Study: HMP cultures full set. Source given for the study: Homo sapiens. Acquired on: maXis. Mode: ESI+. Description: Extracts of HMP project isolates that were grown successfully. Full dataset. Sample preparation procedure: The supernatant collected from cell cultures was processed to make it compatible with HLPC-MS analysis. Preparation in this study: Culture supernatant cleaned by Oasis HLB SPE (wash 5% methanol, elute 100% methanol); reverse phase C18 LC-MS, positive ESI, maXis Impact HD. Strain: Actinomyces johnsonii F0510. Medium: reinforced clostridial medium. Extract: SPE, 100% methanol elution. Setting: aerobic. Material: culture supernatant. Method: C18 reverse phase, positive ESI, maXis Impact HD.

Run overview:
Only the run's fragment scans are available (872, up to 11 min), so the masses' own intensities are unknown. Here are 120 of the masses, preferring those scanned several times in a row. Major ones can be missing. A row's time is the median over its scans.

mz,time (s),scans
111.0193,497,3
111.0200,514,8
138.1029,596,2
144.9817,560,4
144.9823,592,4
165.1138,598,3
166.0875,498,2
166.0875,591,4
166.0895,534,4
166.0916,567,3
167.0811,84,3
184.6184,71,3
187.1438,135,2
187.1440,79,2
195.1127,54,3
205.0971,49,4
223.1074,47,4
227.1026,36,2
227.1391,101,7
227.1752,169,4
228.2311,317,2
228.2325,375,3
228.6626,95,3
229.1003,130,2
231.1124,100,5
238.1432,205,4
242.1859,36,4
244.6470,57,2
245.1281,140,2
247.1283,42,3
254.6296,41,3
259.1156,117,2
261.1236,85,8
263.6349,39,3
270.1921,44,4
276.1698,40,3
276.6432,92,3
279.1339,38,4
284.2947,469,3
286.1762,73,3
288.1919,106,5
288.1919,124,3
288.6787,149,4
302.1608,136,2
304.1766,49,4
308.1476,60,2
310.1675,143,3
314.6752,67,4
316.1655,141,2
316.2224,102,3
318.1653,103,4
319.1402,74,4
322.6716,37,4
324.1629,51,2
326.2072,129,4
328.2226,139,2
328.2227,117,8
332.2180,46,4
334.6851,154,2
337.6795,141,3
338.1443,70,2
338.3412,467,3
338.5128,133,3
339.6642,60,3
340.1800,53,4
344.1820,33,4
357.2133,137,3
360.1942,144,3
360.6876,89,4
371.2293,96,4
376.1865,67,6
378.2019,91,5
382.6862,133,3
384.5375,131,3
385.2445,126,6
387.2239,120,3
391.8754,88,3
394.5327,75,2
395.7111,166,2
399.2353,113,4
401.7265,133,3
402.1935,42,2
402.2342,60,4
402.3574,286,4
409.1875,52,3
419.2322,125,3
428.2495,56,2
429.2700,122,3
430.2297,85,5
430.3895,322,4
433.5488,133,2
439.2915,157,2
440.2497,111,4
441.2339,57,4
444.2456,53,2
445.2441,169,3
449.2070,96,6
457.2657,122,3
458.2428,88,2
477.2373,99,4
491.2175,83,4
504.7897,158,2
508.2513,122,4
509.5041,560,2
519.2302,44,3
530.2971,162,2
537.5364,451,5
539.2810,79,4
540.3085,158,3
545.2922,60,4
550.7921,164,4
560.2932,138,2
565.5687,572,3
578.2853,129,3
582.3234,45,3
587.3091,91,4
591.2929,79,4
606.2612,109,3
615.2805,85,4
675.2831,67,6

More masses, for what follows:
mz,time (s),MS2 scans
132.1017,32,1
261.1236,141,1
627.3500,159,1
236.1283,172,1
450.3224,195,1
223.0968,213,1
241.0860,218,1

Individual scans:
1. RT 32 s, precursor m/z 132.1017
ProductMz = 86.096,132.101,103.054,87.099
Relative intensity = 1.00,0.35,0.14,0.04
Tentatively Leucine, CC(C)CC(N)C(=O)O or a related isomer (C6H13NO2, [M+H]+).
Fragment ions: 132.101 C6H14NO2+ precursor; 86.096 C5H12N+ (CH2O2 lost)

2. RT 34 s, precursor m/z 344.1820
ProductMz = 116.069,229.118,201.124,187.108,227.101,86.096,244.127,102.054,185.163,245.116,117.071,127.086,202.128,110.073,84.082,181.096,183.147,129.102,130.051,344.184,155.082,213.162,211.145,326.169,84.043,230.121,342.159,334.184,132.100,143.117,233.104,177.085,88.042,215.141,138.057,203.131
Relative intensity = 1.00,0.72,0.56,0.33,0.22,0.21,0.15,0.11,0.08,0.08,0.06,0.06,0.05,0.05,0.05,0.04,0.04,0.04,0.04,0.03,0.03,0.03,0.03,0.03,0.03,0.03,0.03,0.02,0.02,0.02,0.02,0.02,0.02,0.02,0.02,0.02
Tentatively Val-Glu-Pro, CC(C)C(N)C(=O)NC(CCC(=O)O)C(=O)N1CCCC1C(=O)O or a related isomer (C15H25N3O6, [M+H]+).
Fragment ions: 344.184 C15H26N3O6+ precursor; 244.127 C10H18N3O4+ (C5H8O2 lost); 229.118 C10H17N2O4+ (C5H9NO2 lost); 227.101 C10H15N2O4+ (C5H11NO2 lost); 201.124 C9H17N2O3+ (C6H9NO3 lost); 187.108 C8H15N2O3+ (C7H11NO3 lost); 185.163 C10H21N2O+ (C5H5NO5 lost); 183.147 C10H19N2O+ (C5H7NO5 lost); 181.096 C9H13N2O2+ (C6H13NO4 lost); 127.086 C6H11N2O+; 116.069 C5H10NO2+; 102.054 C4H8NO2+; 86.096 C5H12N+

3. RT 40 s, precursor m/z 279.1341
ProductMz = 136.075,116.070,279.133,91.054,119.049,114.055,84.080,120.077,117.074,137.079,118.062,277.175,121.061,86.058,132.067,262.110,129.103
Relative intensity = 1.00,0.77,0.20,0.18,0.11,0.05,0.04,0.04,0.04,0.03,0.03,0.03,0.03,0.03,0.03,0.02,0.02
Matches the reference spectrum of tyrosyl-proline. Formula C14H18N2O4, ion [M+H]+, structure NC(Cc1ccc(O)cc1)C(=O)N1CCCC1C(=O)O.
Fragment ions: 279.133 C14H19N2O4+ precursor; 136.075 C8H10NO+ tyrosine immonium; 121.061 C3H9N2O3+ (C11H10O lost); 119.049 C8H7O+ (C6H12N2O3 lost); 116.070 C5H10NO2+ (piece *N1CCCC1C(=O)O); 114.055 C5H8NO2+ (piece *N1CCCC1C(=O)O); 91.054 C7H7+ benzyl/tropylium; 84.080 C5H10N+ (C9H9NO4 lost)

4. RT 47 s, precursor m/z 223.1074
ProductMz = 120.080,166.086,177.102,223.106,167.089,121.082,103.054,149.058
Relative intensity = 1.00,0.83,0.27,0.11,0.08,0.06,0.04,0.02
Putatively Glycyl-L-phenylalanine (C11H14N2O3, [M+H]+): NCC(=O)NC(Cc1ccccc1)C(=O)O.
Fragment ions: 223.106 C11H15N2O3+ precursor; 177.102 C10H13N2O+ (CH2O2 lost); 166.086 C9H12NO2+ (piece *NC(Cc1ccccc1)C(=O)O); 120.080 C8H10N+ phenylalanine immonium; 103.054 C8H7+ (C3H8N2O3 lost)

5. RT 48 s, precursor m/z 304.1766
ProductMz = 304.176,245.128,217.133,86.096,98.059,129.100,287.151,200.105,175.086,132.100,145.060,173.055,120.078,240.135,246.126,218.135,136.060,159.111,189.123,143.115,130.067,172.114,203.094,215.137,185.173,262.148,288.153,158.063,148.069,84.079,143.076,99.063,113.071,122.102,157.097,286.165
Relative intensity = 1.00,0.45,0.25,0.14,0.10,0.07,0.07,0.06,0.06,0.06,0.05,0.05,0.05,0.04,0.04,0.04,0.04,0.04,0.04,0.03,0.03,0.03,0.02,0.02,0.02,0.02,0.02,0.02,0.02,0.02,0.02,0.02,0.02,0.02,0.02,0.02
Likely N=C(N)NCCCC1NC(=O)C(Cc2ccccc2)NC1=O or a close isomer (C15H21N5O2, [M+H]+).
Fragment ions: 304.176 C15H22N5O2+ precursor; 287.151 C15H19N4O2+ (NH3 lost); 245.128 C14H17N2O2+ (CH5N3 lost); 217.133 C13H17N2O+ (C2H5N3O lost); 175.086 C10H11N2O+ (C5H11N3O lost); 113.071 C5H9N2O+ (C10H13N3O lost); 98.059 C5H8NO+; 86.096 C5H12N+

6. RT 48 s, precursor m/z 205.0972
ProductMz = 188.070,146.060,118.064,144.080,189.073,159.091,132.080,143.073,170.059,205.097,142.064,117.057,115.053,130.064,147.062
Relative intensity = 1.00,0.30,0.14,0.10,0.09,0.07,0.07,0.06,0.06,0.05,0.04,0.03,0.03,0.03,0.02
Level 2: Tryptophan | C11H12N2O2 | [M+H]+ | O=C(O)C(N)Cc1c[nH]c2ccccc12 The spectrum does not separate it from O=C(O)CNCc1c[nH]c2ccccc12.
Fragment ions: 205.097 C11H13N2O2+ precursor; 188.070 C11H10NO2+ (NH3 lost); 170.059 C11H8NO+ (H2O + NH3 lost); 159.091 C10H11N2+ (CH2O2 lost); 146.060 C9H8NO+ (C2H5NO lost); 144.080 C10H10N+ (CH3NO2 lost); 142.064 C10H8N+ (CH5NO2 lost); 132.080 C9H10N+ (C2H3NO2 lost); 130.064 C9H8N+ (C2H5NO2 lost); 118.064 C8H8N+ (C3H5NO2 lost); 115.053 C9H7+ (C2H6N2O2 lost)

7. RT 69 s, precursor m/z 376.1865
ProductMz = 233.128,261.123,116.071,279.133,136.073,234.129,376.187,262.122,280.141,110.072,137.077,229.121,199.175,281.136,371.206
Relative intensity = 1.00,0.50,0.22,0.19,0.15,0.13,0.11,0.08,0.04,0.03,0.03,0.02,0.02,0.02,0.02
Likely Pro-Tyr-Pro, O=C(NC(Cc1ccc(O)cc1)C(=O)N1CCCC1C(=O)O)C1CCCN1 or a close isomer (C19H25N3O5, [M+H]+).
Fragment ions: 376.187 C19H26N3O5+ precursor; 279.133 C14H19N2O4+ (C5H7NO lost); 262.122 C18H16NO+; 261.123 C14H17N2O3+ (C5H9NO2 lost); 233.128 C13H17N2O2+ (C6H9NO3 lost); 116.071 C5H10NO2+

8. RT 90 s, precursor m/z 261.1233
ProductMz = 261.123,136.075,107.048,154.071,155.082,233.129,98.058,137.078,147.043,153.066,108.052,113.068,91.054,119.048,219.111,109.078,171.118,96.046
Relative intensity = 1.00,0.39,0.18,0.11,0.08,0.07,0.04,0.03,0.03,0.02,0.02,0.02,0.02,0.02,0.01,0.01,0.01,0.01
[M+H]+ of C14H16N2O3. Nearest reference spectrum cyclo(tyrosyl-prolyl), C1(=O)C(Cc2ccc(O)cc2)N=C(O)C2CCCN12; the fit is partial, so an isomer is as likely.
Fragment ions: 261.123 C14H17N2O3+ precursor; 233.129 C13H17N2O2+ (CO lost); 155.082 C7H11N2O2+ (C7H6O lost); 153.066 C7H9N2O2+ (C7H8O lost); 147.043 C9H7O2+ (C5H10N2O lost); 136.075 C8H10NO+ (C6H7NO2 lost); 119.048 C8H7O+ (C6H10N2O2 lost); 107.048 C7H7O+ (C7H10N2O2 lost); 91.054 C7H7+ (C7H10N2O3 lost)

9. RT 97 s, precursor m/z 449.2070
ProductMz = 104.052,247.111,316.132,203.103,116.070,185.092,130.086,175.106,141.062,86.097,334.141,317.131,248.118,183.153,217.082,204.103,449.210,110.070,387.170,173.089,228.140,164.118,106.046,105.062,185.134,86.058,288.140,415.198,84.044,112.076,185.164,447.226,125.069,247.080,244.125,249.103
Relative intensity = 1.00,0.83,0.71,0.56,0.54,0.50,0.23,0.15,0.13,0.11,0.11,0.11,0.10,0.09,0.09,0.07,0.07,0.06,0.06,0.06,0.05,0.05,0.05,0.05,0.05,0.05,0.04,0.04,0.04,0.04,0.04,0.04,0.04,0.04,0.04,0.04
Likely CSCCC(NC(=O)C(NC(=O)C(N)C(C)O)C(C)O)C(=O)N1CCCC1C(=O)O or a close isomer (C18H32N4O7S, [M+H]+). Class: Carboxylic acids and derivatives.
Fragment ions: 449.210 C18H33N4O7S+ precursor; 387.170 C16H27N4O5S+ (C2H6O2 lost); 317.131 C17H21N2O2S+; 316.132 C13H22N3O4S+ (C5H11NO3 lost); 288.140 C17H22NOS+; 247.111 C10H19N2O3S+; 247.080 C10H15O7+; 217.082 C8H13N2O5+; 204.103 C12H14NO2+; 203.103 C8H15N2O4+; 185.164 C10H21N2O+; 185.134 C11H21S+; 185.092 C8H13N2O3+; 175.106 C7H15N2O3+; 164.118 C9H14N3+; 130.086 C6H12NO2+; 125.069 C6H9N2O+; 116.070 C5H10NO2+; 112.076 C6H10NO+; 110.070 C5H8N3+; 104.052 C4H10NS+; 86.097 C5H12N+; 84.044 C4H6NO+

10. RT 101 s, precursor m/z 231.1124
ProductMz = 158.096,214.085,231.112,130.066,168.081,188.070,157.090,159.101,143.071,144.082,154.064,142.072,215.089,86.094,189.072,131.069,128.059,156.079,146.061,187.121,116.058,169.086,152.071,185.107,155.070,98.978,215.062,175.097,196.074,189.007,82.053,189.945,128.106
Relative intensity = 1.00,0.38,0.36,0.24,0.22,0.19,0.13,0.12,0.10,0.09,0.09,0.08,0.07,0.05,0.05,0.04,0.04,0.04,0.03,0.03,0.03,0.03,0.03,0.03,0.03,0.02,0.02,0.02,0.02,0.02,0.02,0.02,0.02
Tentative: Tetrahydroharman-3-carboxylic acid (C13H14N2O2, [M+H]+), CC1NC(C(=O)O)Cc2c1[nH]c1ccccc21, or a close isomer.
Fragment ions: 231.112 C13H15N2O2+ precursor; 214.085 C13H12NO2+ (NH3 lost); 196.074 C13H10NO+ (H2O + NH3 lost); 188.070 C11H10NO2+ (C2H5N lost); 187.121 C12H15N2+ (CO2 lost); 185.107 C12H13N2+ (CH2O2 lost); 168.081 C12H10N+ (CH5NO2 lost); 158.096 C11H12N+ (C2H3NO2 lost); 154.064 C11H8N+ (C2H7NO2 lost); 144.082 C10H10N+ (C3H5NO2 lost); 130.066 C9H8N+ (C4H7NO2 lost)

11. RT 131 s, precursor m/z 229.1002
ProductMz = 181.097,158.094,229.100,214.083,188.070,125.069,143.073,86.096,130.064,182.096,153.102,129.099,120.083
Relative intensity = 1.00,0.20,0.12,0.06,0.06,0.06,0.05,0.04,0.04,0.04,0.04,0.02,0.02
Tentatively cyclo(methionylpropyl), CSCCC1NC(=O)C2CCCN2C1=O or a related isomer (C10H16N2O2S, [M+H]+).
Fragment ions: 229.100 C10H17N2O2S+ precursor; 181.097 C9H13N2O2+ (CH4S lost); 125.069 C6H9N2O+ (C4H8OS lost); 86.096 C5H12N+ (C5H5NO2S lost)

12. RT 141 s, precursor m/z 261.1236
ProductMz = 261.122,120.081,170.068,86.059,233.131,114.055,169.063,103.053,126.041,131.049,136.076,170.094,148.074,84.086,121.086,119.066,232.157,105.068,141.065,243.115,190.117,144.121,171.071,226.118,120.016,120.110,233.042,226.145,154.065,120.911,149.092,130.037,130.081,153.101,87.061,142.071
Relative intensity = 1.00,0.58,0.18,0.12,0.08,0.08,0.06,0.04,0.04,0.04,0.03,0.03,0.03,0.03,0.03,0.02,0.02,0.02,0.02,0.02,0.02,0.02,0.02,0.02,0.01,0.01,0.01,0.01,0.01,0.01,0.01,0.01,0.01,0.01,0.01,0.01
Tentatively cyclo(Phe-4-Hyp), O=C1C(Cc2ccccc2)N=C(O)C2CC(O)CN12 (C14H16N2O3, [M+H]+).
Fragment ions: 261.122 C14H17N2O3+ precursor; 170.068 C7H10N2O3+•; 136.076 C8H10NO+ (C6H7NO2 lost); 131.049 C9H7O+ (C5H10N2O2 lost); 120.081 C8H10N+ (C6H7NO3 lost); 114.055 C5H8NO2+ (C9H9NO lost); 86.059 C4H8NO+ (C10H9NO2 lost)
Ranked candidates for C14H16N2O3 [M+H]+: cyclo(Phe-4-Hyp), O=C1C(Cc2ccccc2)N=C(O)C2CC(O)CN12 68%; cyclo(-L-Phe-D-6-Hyp), O=C1C(Cc2ccccc2)N=C(O)C2(O)CCCN12 10%; other 22%

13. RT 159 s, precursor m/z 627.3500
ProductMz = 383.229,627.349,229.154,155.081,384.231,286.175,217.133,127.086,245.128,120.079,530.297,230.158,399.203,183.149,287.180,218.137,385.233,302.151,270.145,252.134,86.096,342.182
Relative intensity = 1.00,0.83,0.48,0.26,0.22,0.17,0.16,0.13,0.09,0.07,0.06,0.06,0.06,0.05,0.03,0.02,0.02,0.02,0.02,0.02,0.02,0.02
Likely Isoleucine, L-prolyl-phenylalanyl-prolylglycyl-prolyl-, CCC(C)C(NC(=O)C1CCCN1C(=O)CNC(=O)C1CCCN1C(=O)C(Cc1ccccc1)NC(=O)C1CCCN1)C(=O)O or a close isomer (C32H46N6O7, [M+H]+).
Fragment ions: 627.349 C32H47N6O7+ precursor; 530.297 C27H40N5O6+ (C5H7NO lost); 399.203 C21H27N4O4+; 383.229 C18H31N4O5+; 286.175 C13H24N3O4+; 245.128 C14H17N2O2+; 229.154 C11H21N2O3+; 217.133 C13H17N2O+; 183.149 C10H19N2O+; 155.081 C7H11N2O2+; 127.086 C6H11N2O+; 120.079 C8H10N+

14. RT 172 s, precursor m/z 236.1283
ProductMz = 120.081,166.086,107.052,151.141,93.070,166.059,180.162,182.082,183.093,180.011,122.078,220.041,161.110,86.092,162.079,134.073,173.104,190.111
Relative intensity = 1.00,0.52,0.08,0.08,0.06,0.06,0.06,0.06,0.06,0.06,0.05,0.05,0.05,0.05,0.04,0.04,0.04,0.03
Likely Phe-C4:0, CCCC(=O)NC(Cc1ccccc1)C(=O)O (C13H17NO3, [M+H]+).
Fragment ions: 182.082 C9H12NO3+ (C4H6 lost); 166.086 C9H12NO2+ (piece *NC(Cc1ccccc1)C(=O)O); 120.081 C8H10N+ phenylalanine immonium; 93.070 C7H9+ (piece *Cc1ccccc1)
Ranked candidates for C13H17NO3 [M+H]+: Phe-C4:0, CCCC(=O)NC(Cc1ccccc1)C(=O)O 79%; 2-(2-methylpropanoylamino)-3-phenylpropanoic acid, CC(C)C(=O)NC(Cc1ccccc1)C(=O)O 6%; other 15%

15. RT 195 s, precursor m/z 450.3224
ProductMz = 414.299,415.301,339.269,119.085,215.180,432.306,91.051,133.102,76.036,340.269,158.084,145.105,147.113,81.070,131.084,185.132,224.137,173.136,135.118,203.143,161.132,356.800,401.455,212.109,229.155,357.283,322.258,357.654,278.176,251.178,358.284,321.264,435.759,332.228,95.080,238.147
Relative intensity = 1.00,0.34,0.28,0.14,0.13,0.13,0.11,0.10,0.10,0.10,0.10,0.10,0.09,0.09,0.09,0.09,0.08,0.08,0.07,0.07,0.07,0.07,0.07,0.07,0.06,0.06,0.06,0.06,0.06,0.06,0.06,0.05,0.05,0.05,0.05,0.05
Likely glycodeoxycholic acid, CC(CCC(=O)NCC(=O)O)C1CCC2C3CCC4CC(O)CCC4(C)C3CC(O)C12C or a close isomer (C26H43NO5, [M+H]+). Class: Steroids and steroid derivatives.
Fragment ions: 414.299 C26H40NO3+ (2 H2O lost); 339.269 C24H35O+; 322.258 C16H36NO5+ (C10H8 lost); 321.264 C17H37O5+ (C9H7N lost); 278.176 C16H24NO3+ (C10H20O2 lost); 215.180 C16H23+; 203.143 C14H19O+; 185.132 C14H17+; 161.132 C12H17+; 133.102 C10H13+; 131.084 C10H11+; 119.085 C9H11+; 81.070 C6H9+
Ranked candidates for C26H43NO5 [M+H]+: glycodeoxycholic acid, CC(CCC(=O)NCC(=O)O)C1CCC2C3CCC4CC(O)CCC4(C)C3CC(O)C12C 32%; Glycohyodeoxycholic acid, CC(CCC(=O)NCC(=O)O)C1CCC2C3CC(O)C4CC(O)CCC4(C)C3CCC12C 3%; other 65%

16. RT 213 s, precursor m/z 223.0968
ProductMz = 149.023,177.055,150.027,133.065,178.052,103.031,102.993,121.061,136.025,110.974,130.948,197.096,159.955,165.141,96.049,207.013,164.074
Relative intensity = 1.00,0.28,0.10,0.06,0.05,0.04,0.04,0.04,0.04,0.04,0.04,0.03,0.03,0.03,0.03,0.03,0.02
Likely Diethyl phthalate, CCOC(=O)c1ccccc1C(=O)OCC (C12H14O4, [M+H]+). A better scan would help confirm this.
Fragment ions: 177.055 C10H9O3+ (C2H6O lost); 149.023 C8H5O3+ (C4H10O lost); 133.065 C9H9O+ (C3H6O3 lost)
Ranked candidates for C12H14O4 [M+H]+: Diethyl phthalate, CCOC(=O)c1ccccc1C(=O)OCC 80%; other 20%

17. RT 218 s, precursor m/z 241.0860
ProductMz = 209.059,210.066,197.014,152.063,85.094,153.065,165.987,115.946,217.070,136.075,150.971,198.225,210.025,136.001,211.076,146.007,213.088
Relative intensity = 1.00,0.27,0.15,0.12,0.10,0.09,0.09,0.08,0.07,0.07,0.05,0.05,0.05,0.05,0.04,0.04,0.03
Likely Methyl 2-benzoylbenzoate, COC(=O)c1ccccc1C(=O)c1ccccc1 (C15H12O3, [M+H]+). A better scan would help confirm this.
Fragment ions: 211.076 C14H11O2+ (CH2O lost); 210.066 C14H10O2+•; 209.059 C14H9O2+ (CH4O lost); 152.063 C12H8+•
Ranked candidates for C15H12O3 [M+H]+: Methyl 2-benzoylbenzoate, COC(=O)c1ccccc1C(=O)c1ccccc1 73%; other 27%

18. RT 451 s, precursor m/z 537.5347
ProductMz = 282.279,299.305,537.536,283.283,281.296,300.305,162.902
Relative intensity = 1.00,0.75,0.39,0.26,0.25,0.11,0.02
Tentatively N-[2-(hexadecanoylamino)ethyl]hexadecanamide, CCCCCCCCCCCCCCCC(=O)NCCNC(=O)CCCCCCCCCCCCCCC or a related isomer (C34H68N2O2, [M+H]+).
Fragment ions: 537.536 C34H69N2O2+ precursor; 299.305 C18H39N2O+; 282.279 C18H36NO+; 281.296 C18H37N2+

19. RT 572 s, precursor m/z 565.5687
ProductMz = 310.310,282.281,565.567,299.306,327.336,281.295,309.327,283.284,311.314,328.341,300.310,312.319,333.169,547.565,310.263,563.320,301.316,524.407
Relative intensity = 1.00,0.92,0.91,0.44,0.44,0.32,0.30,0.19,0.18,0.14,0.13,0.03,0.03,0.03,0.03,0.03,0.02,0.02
Likely N-[2-(hexadecanoylamino)ethyl]octadecanamide, CCCCCCCCCCCCCCCCCC(=O)NCCNC(=O)CCCCCCCCCCCCCCC or a close isomer (C36H72N2O2, [M+H]+).
Fragment ions: 565.567 C36H73N2O2+ precursor; 327.336 C20H43N2O+; 310.310 C20H40NO+; 309.327 C20H41N2+; 299.306 C18H39N2O+; 281.295 C18H37N2+

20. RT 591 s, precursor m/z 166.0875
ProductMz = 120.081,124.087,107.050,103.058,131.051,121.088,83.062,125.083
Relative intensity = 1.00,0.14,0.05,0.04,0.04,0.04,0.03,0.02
[M+H]+, C9H11NO2, NC(Cc1ccccc1)C(=O)O, Phenylalanine [level 2] No standard was run, so an isomer is possible.
Fragment ions: 120.081 C8H10N+ (CH2O2 lost)

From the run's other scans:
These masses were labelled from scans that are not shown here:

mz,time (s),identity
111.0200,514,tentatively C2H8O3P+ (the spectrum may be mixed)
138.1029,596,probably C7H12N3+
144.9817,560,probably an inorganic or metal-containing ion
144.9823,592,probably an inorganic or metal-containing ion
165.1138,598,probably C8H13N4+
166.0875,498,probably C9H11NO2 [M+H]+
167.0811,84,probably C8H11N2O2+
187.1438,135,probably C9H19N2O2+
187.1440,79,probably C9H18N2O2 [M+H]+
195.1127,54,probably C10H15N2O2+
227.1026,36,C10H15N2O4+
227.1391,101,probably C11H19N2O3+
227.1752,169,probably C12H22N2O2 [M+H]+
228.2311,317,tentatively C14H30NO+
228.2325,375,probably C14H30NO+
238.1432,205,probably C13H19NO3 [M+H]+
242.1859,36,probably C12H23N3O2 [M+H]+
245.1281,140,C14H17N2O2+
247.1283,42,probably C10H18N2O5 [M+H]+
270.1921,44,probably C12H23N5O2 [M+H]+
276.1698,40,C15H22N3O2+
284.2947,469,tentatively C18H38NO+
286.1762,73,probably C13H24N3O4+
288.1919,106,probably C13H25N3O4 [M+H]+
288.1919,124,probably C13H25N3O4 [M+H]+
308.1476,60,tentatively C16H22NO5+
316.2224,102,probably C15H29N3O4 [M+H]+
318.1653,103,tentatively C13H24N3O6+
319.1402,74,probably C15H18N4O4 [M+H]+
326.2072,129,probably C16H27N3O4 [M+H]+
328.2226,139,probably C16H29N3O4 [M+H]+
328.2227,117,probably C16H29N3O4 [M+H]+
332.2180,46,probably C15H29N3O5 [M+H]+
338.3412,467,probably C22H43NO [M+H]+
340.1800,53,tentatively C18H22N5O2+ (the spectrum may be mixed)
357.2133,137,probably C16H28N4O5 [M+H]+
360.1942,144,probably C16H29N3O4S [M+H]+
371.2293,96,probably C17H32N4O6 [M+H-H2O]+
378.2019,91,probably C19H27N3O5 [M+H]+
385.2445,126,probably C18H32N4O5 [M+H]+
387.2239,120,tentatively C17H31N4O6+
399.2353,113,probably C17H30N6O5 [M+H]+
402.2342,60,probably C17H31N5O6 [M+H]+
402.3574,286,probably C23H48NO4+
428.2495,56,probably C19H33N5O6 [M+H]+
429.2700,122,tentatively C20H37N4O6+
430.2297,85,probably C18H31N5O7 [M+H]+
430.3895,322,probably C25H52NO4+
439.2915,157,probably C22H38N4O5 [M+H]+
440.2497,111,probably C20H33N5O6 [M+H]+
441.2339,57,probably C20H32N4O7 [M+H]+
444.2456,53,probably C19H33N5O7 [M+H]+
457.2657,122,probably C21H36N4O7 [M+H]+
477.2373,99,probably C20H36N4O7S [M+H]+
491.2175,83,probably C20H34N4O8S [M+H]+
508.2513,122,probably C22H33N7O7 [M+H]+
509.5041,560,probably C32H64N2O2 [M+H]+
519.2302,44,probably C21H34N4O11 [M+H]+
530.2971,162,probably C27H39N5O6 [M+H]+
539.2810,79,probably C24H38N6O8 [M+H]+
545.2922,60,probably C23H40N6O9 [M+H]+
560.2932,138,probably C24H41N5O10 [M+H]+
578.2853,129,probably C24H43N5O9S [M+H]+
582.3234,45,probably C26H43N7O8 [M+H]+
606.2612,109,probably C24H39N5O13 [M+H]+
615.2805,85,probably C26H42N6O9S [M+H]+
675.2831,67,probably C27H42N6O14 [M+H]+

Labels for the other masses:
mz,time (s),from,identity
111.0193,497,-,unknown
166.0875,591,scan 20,"putatively Phenylalanine, C9H11NO2 [M+H]+"
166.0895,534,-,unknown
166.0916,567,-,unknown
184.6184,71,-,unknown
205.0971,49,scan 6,"putatively Tryptophan or an isomer, C11H12N2O2 [M+H]+"
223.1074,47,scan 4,"putatively Glycyl-L-phenylalanine, C11H14N2O3 [M+H]+"
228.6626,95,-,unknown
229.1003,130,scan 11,"tentatively cyclo(methionylpropyl) or an isomer, C10H16N2O2S [M+H]+"
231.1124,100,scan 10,"tentatively Tetrahydroharman-3-carboxylic acid or an isomer, C13H14N2O2 [M+H]+"
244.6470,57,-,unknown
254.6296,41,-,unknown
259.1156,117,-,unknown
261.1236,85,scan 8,"tentatively cyclo(tyrosyl-prolyl) or an isomer, C14H16N2O3 [M+H]+"
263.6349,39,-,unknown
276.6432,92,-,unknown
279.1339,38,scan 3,"putatively tyrosyl-proline, C14H18N2O4 [M+H]+"
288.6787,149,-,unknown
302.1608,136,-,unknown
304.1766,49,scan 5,"likely N=C(N)NCCCC1NC(=O)C(Cc2ccccc2)NC1=O or an isomer, C15H21N5O2 [M+H]+"
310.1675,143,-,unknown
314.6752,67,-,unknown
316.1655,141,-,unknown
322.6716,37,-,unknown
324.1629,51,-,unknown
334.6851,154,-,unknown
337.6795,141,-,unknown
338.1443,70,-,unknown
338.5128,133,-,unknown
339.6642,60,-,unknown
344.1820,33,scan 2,"tentatively Val-Glu-Pro or an isomer, C15H25N3O6 [M+H]+"
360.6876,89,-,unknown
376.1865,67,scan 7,"likely Pro-Tyr-Pro or an isomer, C19H25N3O5 [M+H]+"
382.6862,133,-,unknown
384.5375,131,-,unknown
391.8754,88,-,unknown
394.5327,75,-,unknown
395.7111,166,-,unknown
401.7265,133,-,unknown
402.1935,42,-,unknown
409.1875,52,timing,probably [2M+H]+ of the molecule that gives 205.0971 (putatively Tryptophan or an isomer)
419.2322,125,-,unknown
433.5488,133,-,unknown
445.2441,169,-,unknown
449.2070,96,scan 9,"likely CSCCC(NC(=O)C(NC(=O)C(N)C(C)O)C(C)O)C(=O)N1CCCC1C(=O)O or an isomer, C18H32N4O7S [M+H]+"
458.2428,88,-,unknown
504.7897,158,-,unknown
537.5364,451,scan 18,"tentatively N-[2-(hexadecanoylamino)ethyl]hexadecanamide or an isomer, C34H68N2O2 [M+H]+, usually a lab contaminant"
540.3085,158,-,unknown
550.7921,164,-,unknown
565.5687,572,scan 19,"likely N-[2-(hexadecanoylamino)ethyl]octadecanamide or an isomer, C36H72N2O2 [M+H]+, usually a lab contaminant"
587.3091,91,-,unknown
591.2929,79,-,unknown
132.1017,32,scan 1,"tentatively Leucine or an isomer, C6H13NO2 [M+H]+"
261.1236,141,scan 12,"tentatively cyclo(Phe-4-Hyp), C14H16N2O3 [M+H]+"
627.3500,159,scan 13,"likely Isoleucine, L-prolyl-phenylalanyl-prolylglycyl-prolyl- or an isomer, C32H46N6O7 [M+H]+"
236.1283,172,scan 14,"likely Phe-C4:0, C13H17NO3 [M+H]+"
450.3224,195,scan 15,"likely glycodeoxycholic acid or an isomer, C26H43NO5 [M+H]+"
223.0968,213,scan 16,"likely Diethyl phthalate, C12H14O4 [M+H]+, usually a lab contaminant"
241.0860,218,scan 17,"likely Methyl 2-benzoylbenzoate, C15H12O3 [M+H]+, usually a lab contaminant"

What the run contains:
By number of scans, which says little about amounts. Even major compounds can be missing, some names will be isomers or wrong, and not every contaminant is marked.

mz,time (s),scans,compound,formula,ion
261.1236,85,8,tentatively cyclo(tyrosyl-prolyl) or an isomer,C14H16N2O3,[M+H]+
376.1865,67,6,likely Pro-Tyr-Pro or an isomer,C19H25N3O5,[M+H]+
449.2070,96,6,likely CSCCC(NC(=O)C(NC(=O)C(N)C(C)O)C(C)O)C(=O)N1CCCC1C(=O)O or an isomer,C18H32N4O7S,[M+H]+
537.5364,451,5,"tentatively N-[2-(hexadecanoylamino)ethyl]hexadecanamide or an isomer, usually a lab contaminant",C34H68N2O2,[M+H]+
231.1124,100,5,tentatively Tetrahydroharman-3-carboxylic acid or an isomer,C13H14N2O2,[M+H]+
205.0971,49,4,putatively Tryptophan or an isomer,C11H12N2O2,[M+H]+
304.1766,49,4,likely N=C(N)NCCCC1NC(=O)C(Cc2ccccc2)NC1=O or an isomer,C15H21N5O2,[M+H]+
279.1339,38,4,putatively tyrosyl-proline,C14H18N2O4,[M+H]+
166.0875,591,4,putatively Phenylalanine,C9H11NO2,[M+H]+
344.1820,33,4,tentatively Val-Glu-Pro or an isomer,C15H25N3O6,[M+H]+
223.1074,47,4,putatively Glycyl-L-phenylalanine,C11H14N2O3,[M+H]+
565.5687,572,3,"likely N-[2-(hexadecanoylamino)ethyl]octadecanamide or an isomer, usually a lab contaminant",C36H72N2O2,[M+H]+
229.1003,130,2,tentatively cyclo(methionylpropyl) or an isomer,C10H16N2O2S,[M+H]+
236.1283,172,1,likely Phe-C4:0,C13H17NO3,[M+H]+
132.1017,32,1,tentatively Leucine or an isomer,C6H13NO2,[M+H]+
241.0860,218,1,"likely Methyl 2-benzoylbenzoate, usually a lab contaminant",C15H12O3,[M+H]+
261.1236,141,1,tentatively cyclo(Phe-4-Hyp),C14H16N2O3,[M+H]+
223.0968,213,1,"likely Diethyl phthalate, usually a lab contaminant",C12H14O4,[M+H]+
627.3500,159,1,"likely Isoleucine, L-prolyl-phenylalanyl-prolylglycyl-prolyl- or an isomer",C32H46N6O7,[M+H]+
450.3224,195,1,likely glycodeoxycholic acid or an isomer,C26H43NO5,[M+H]+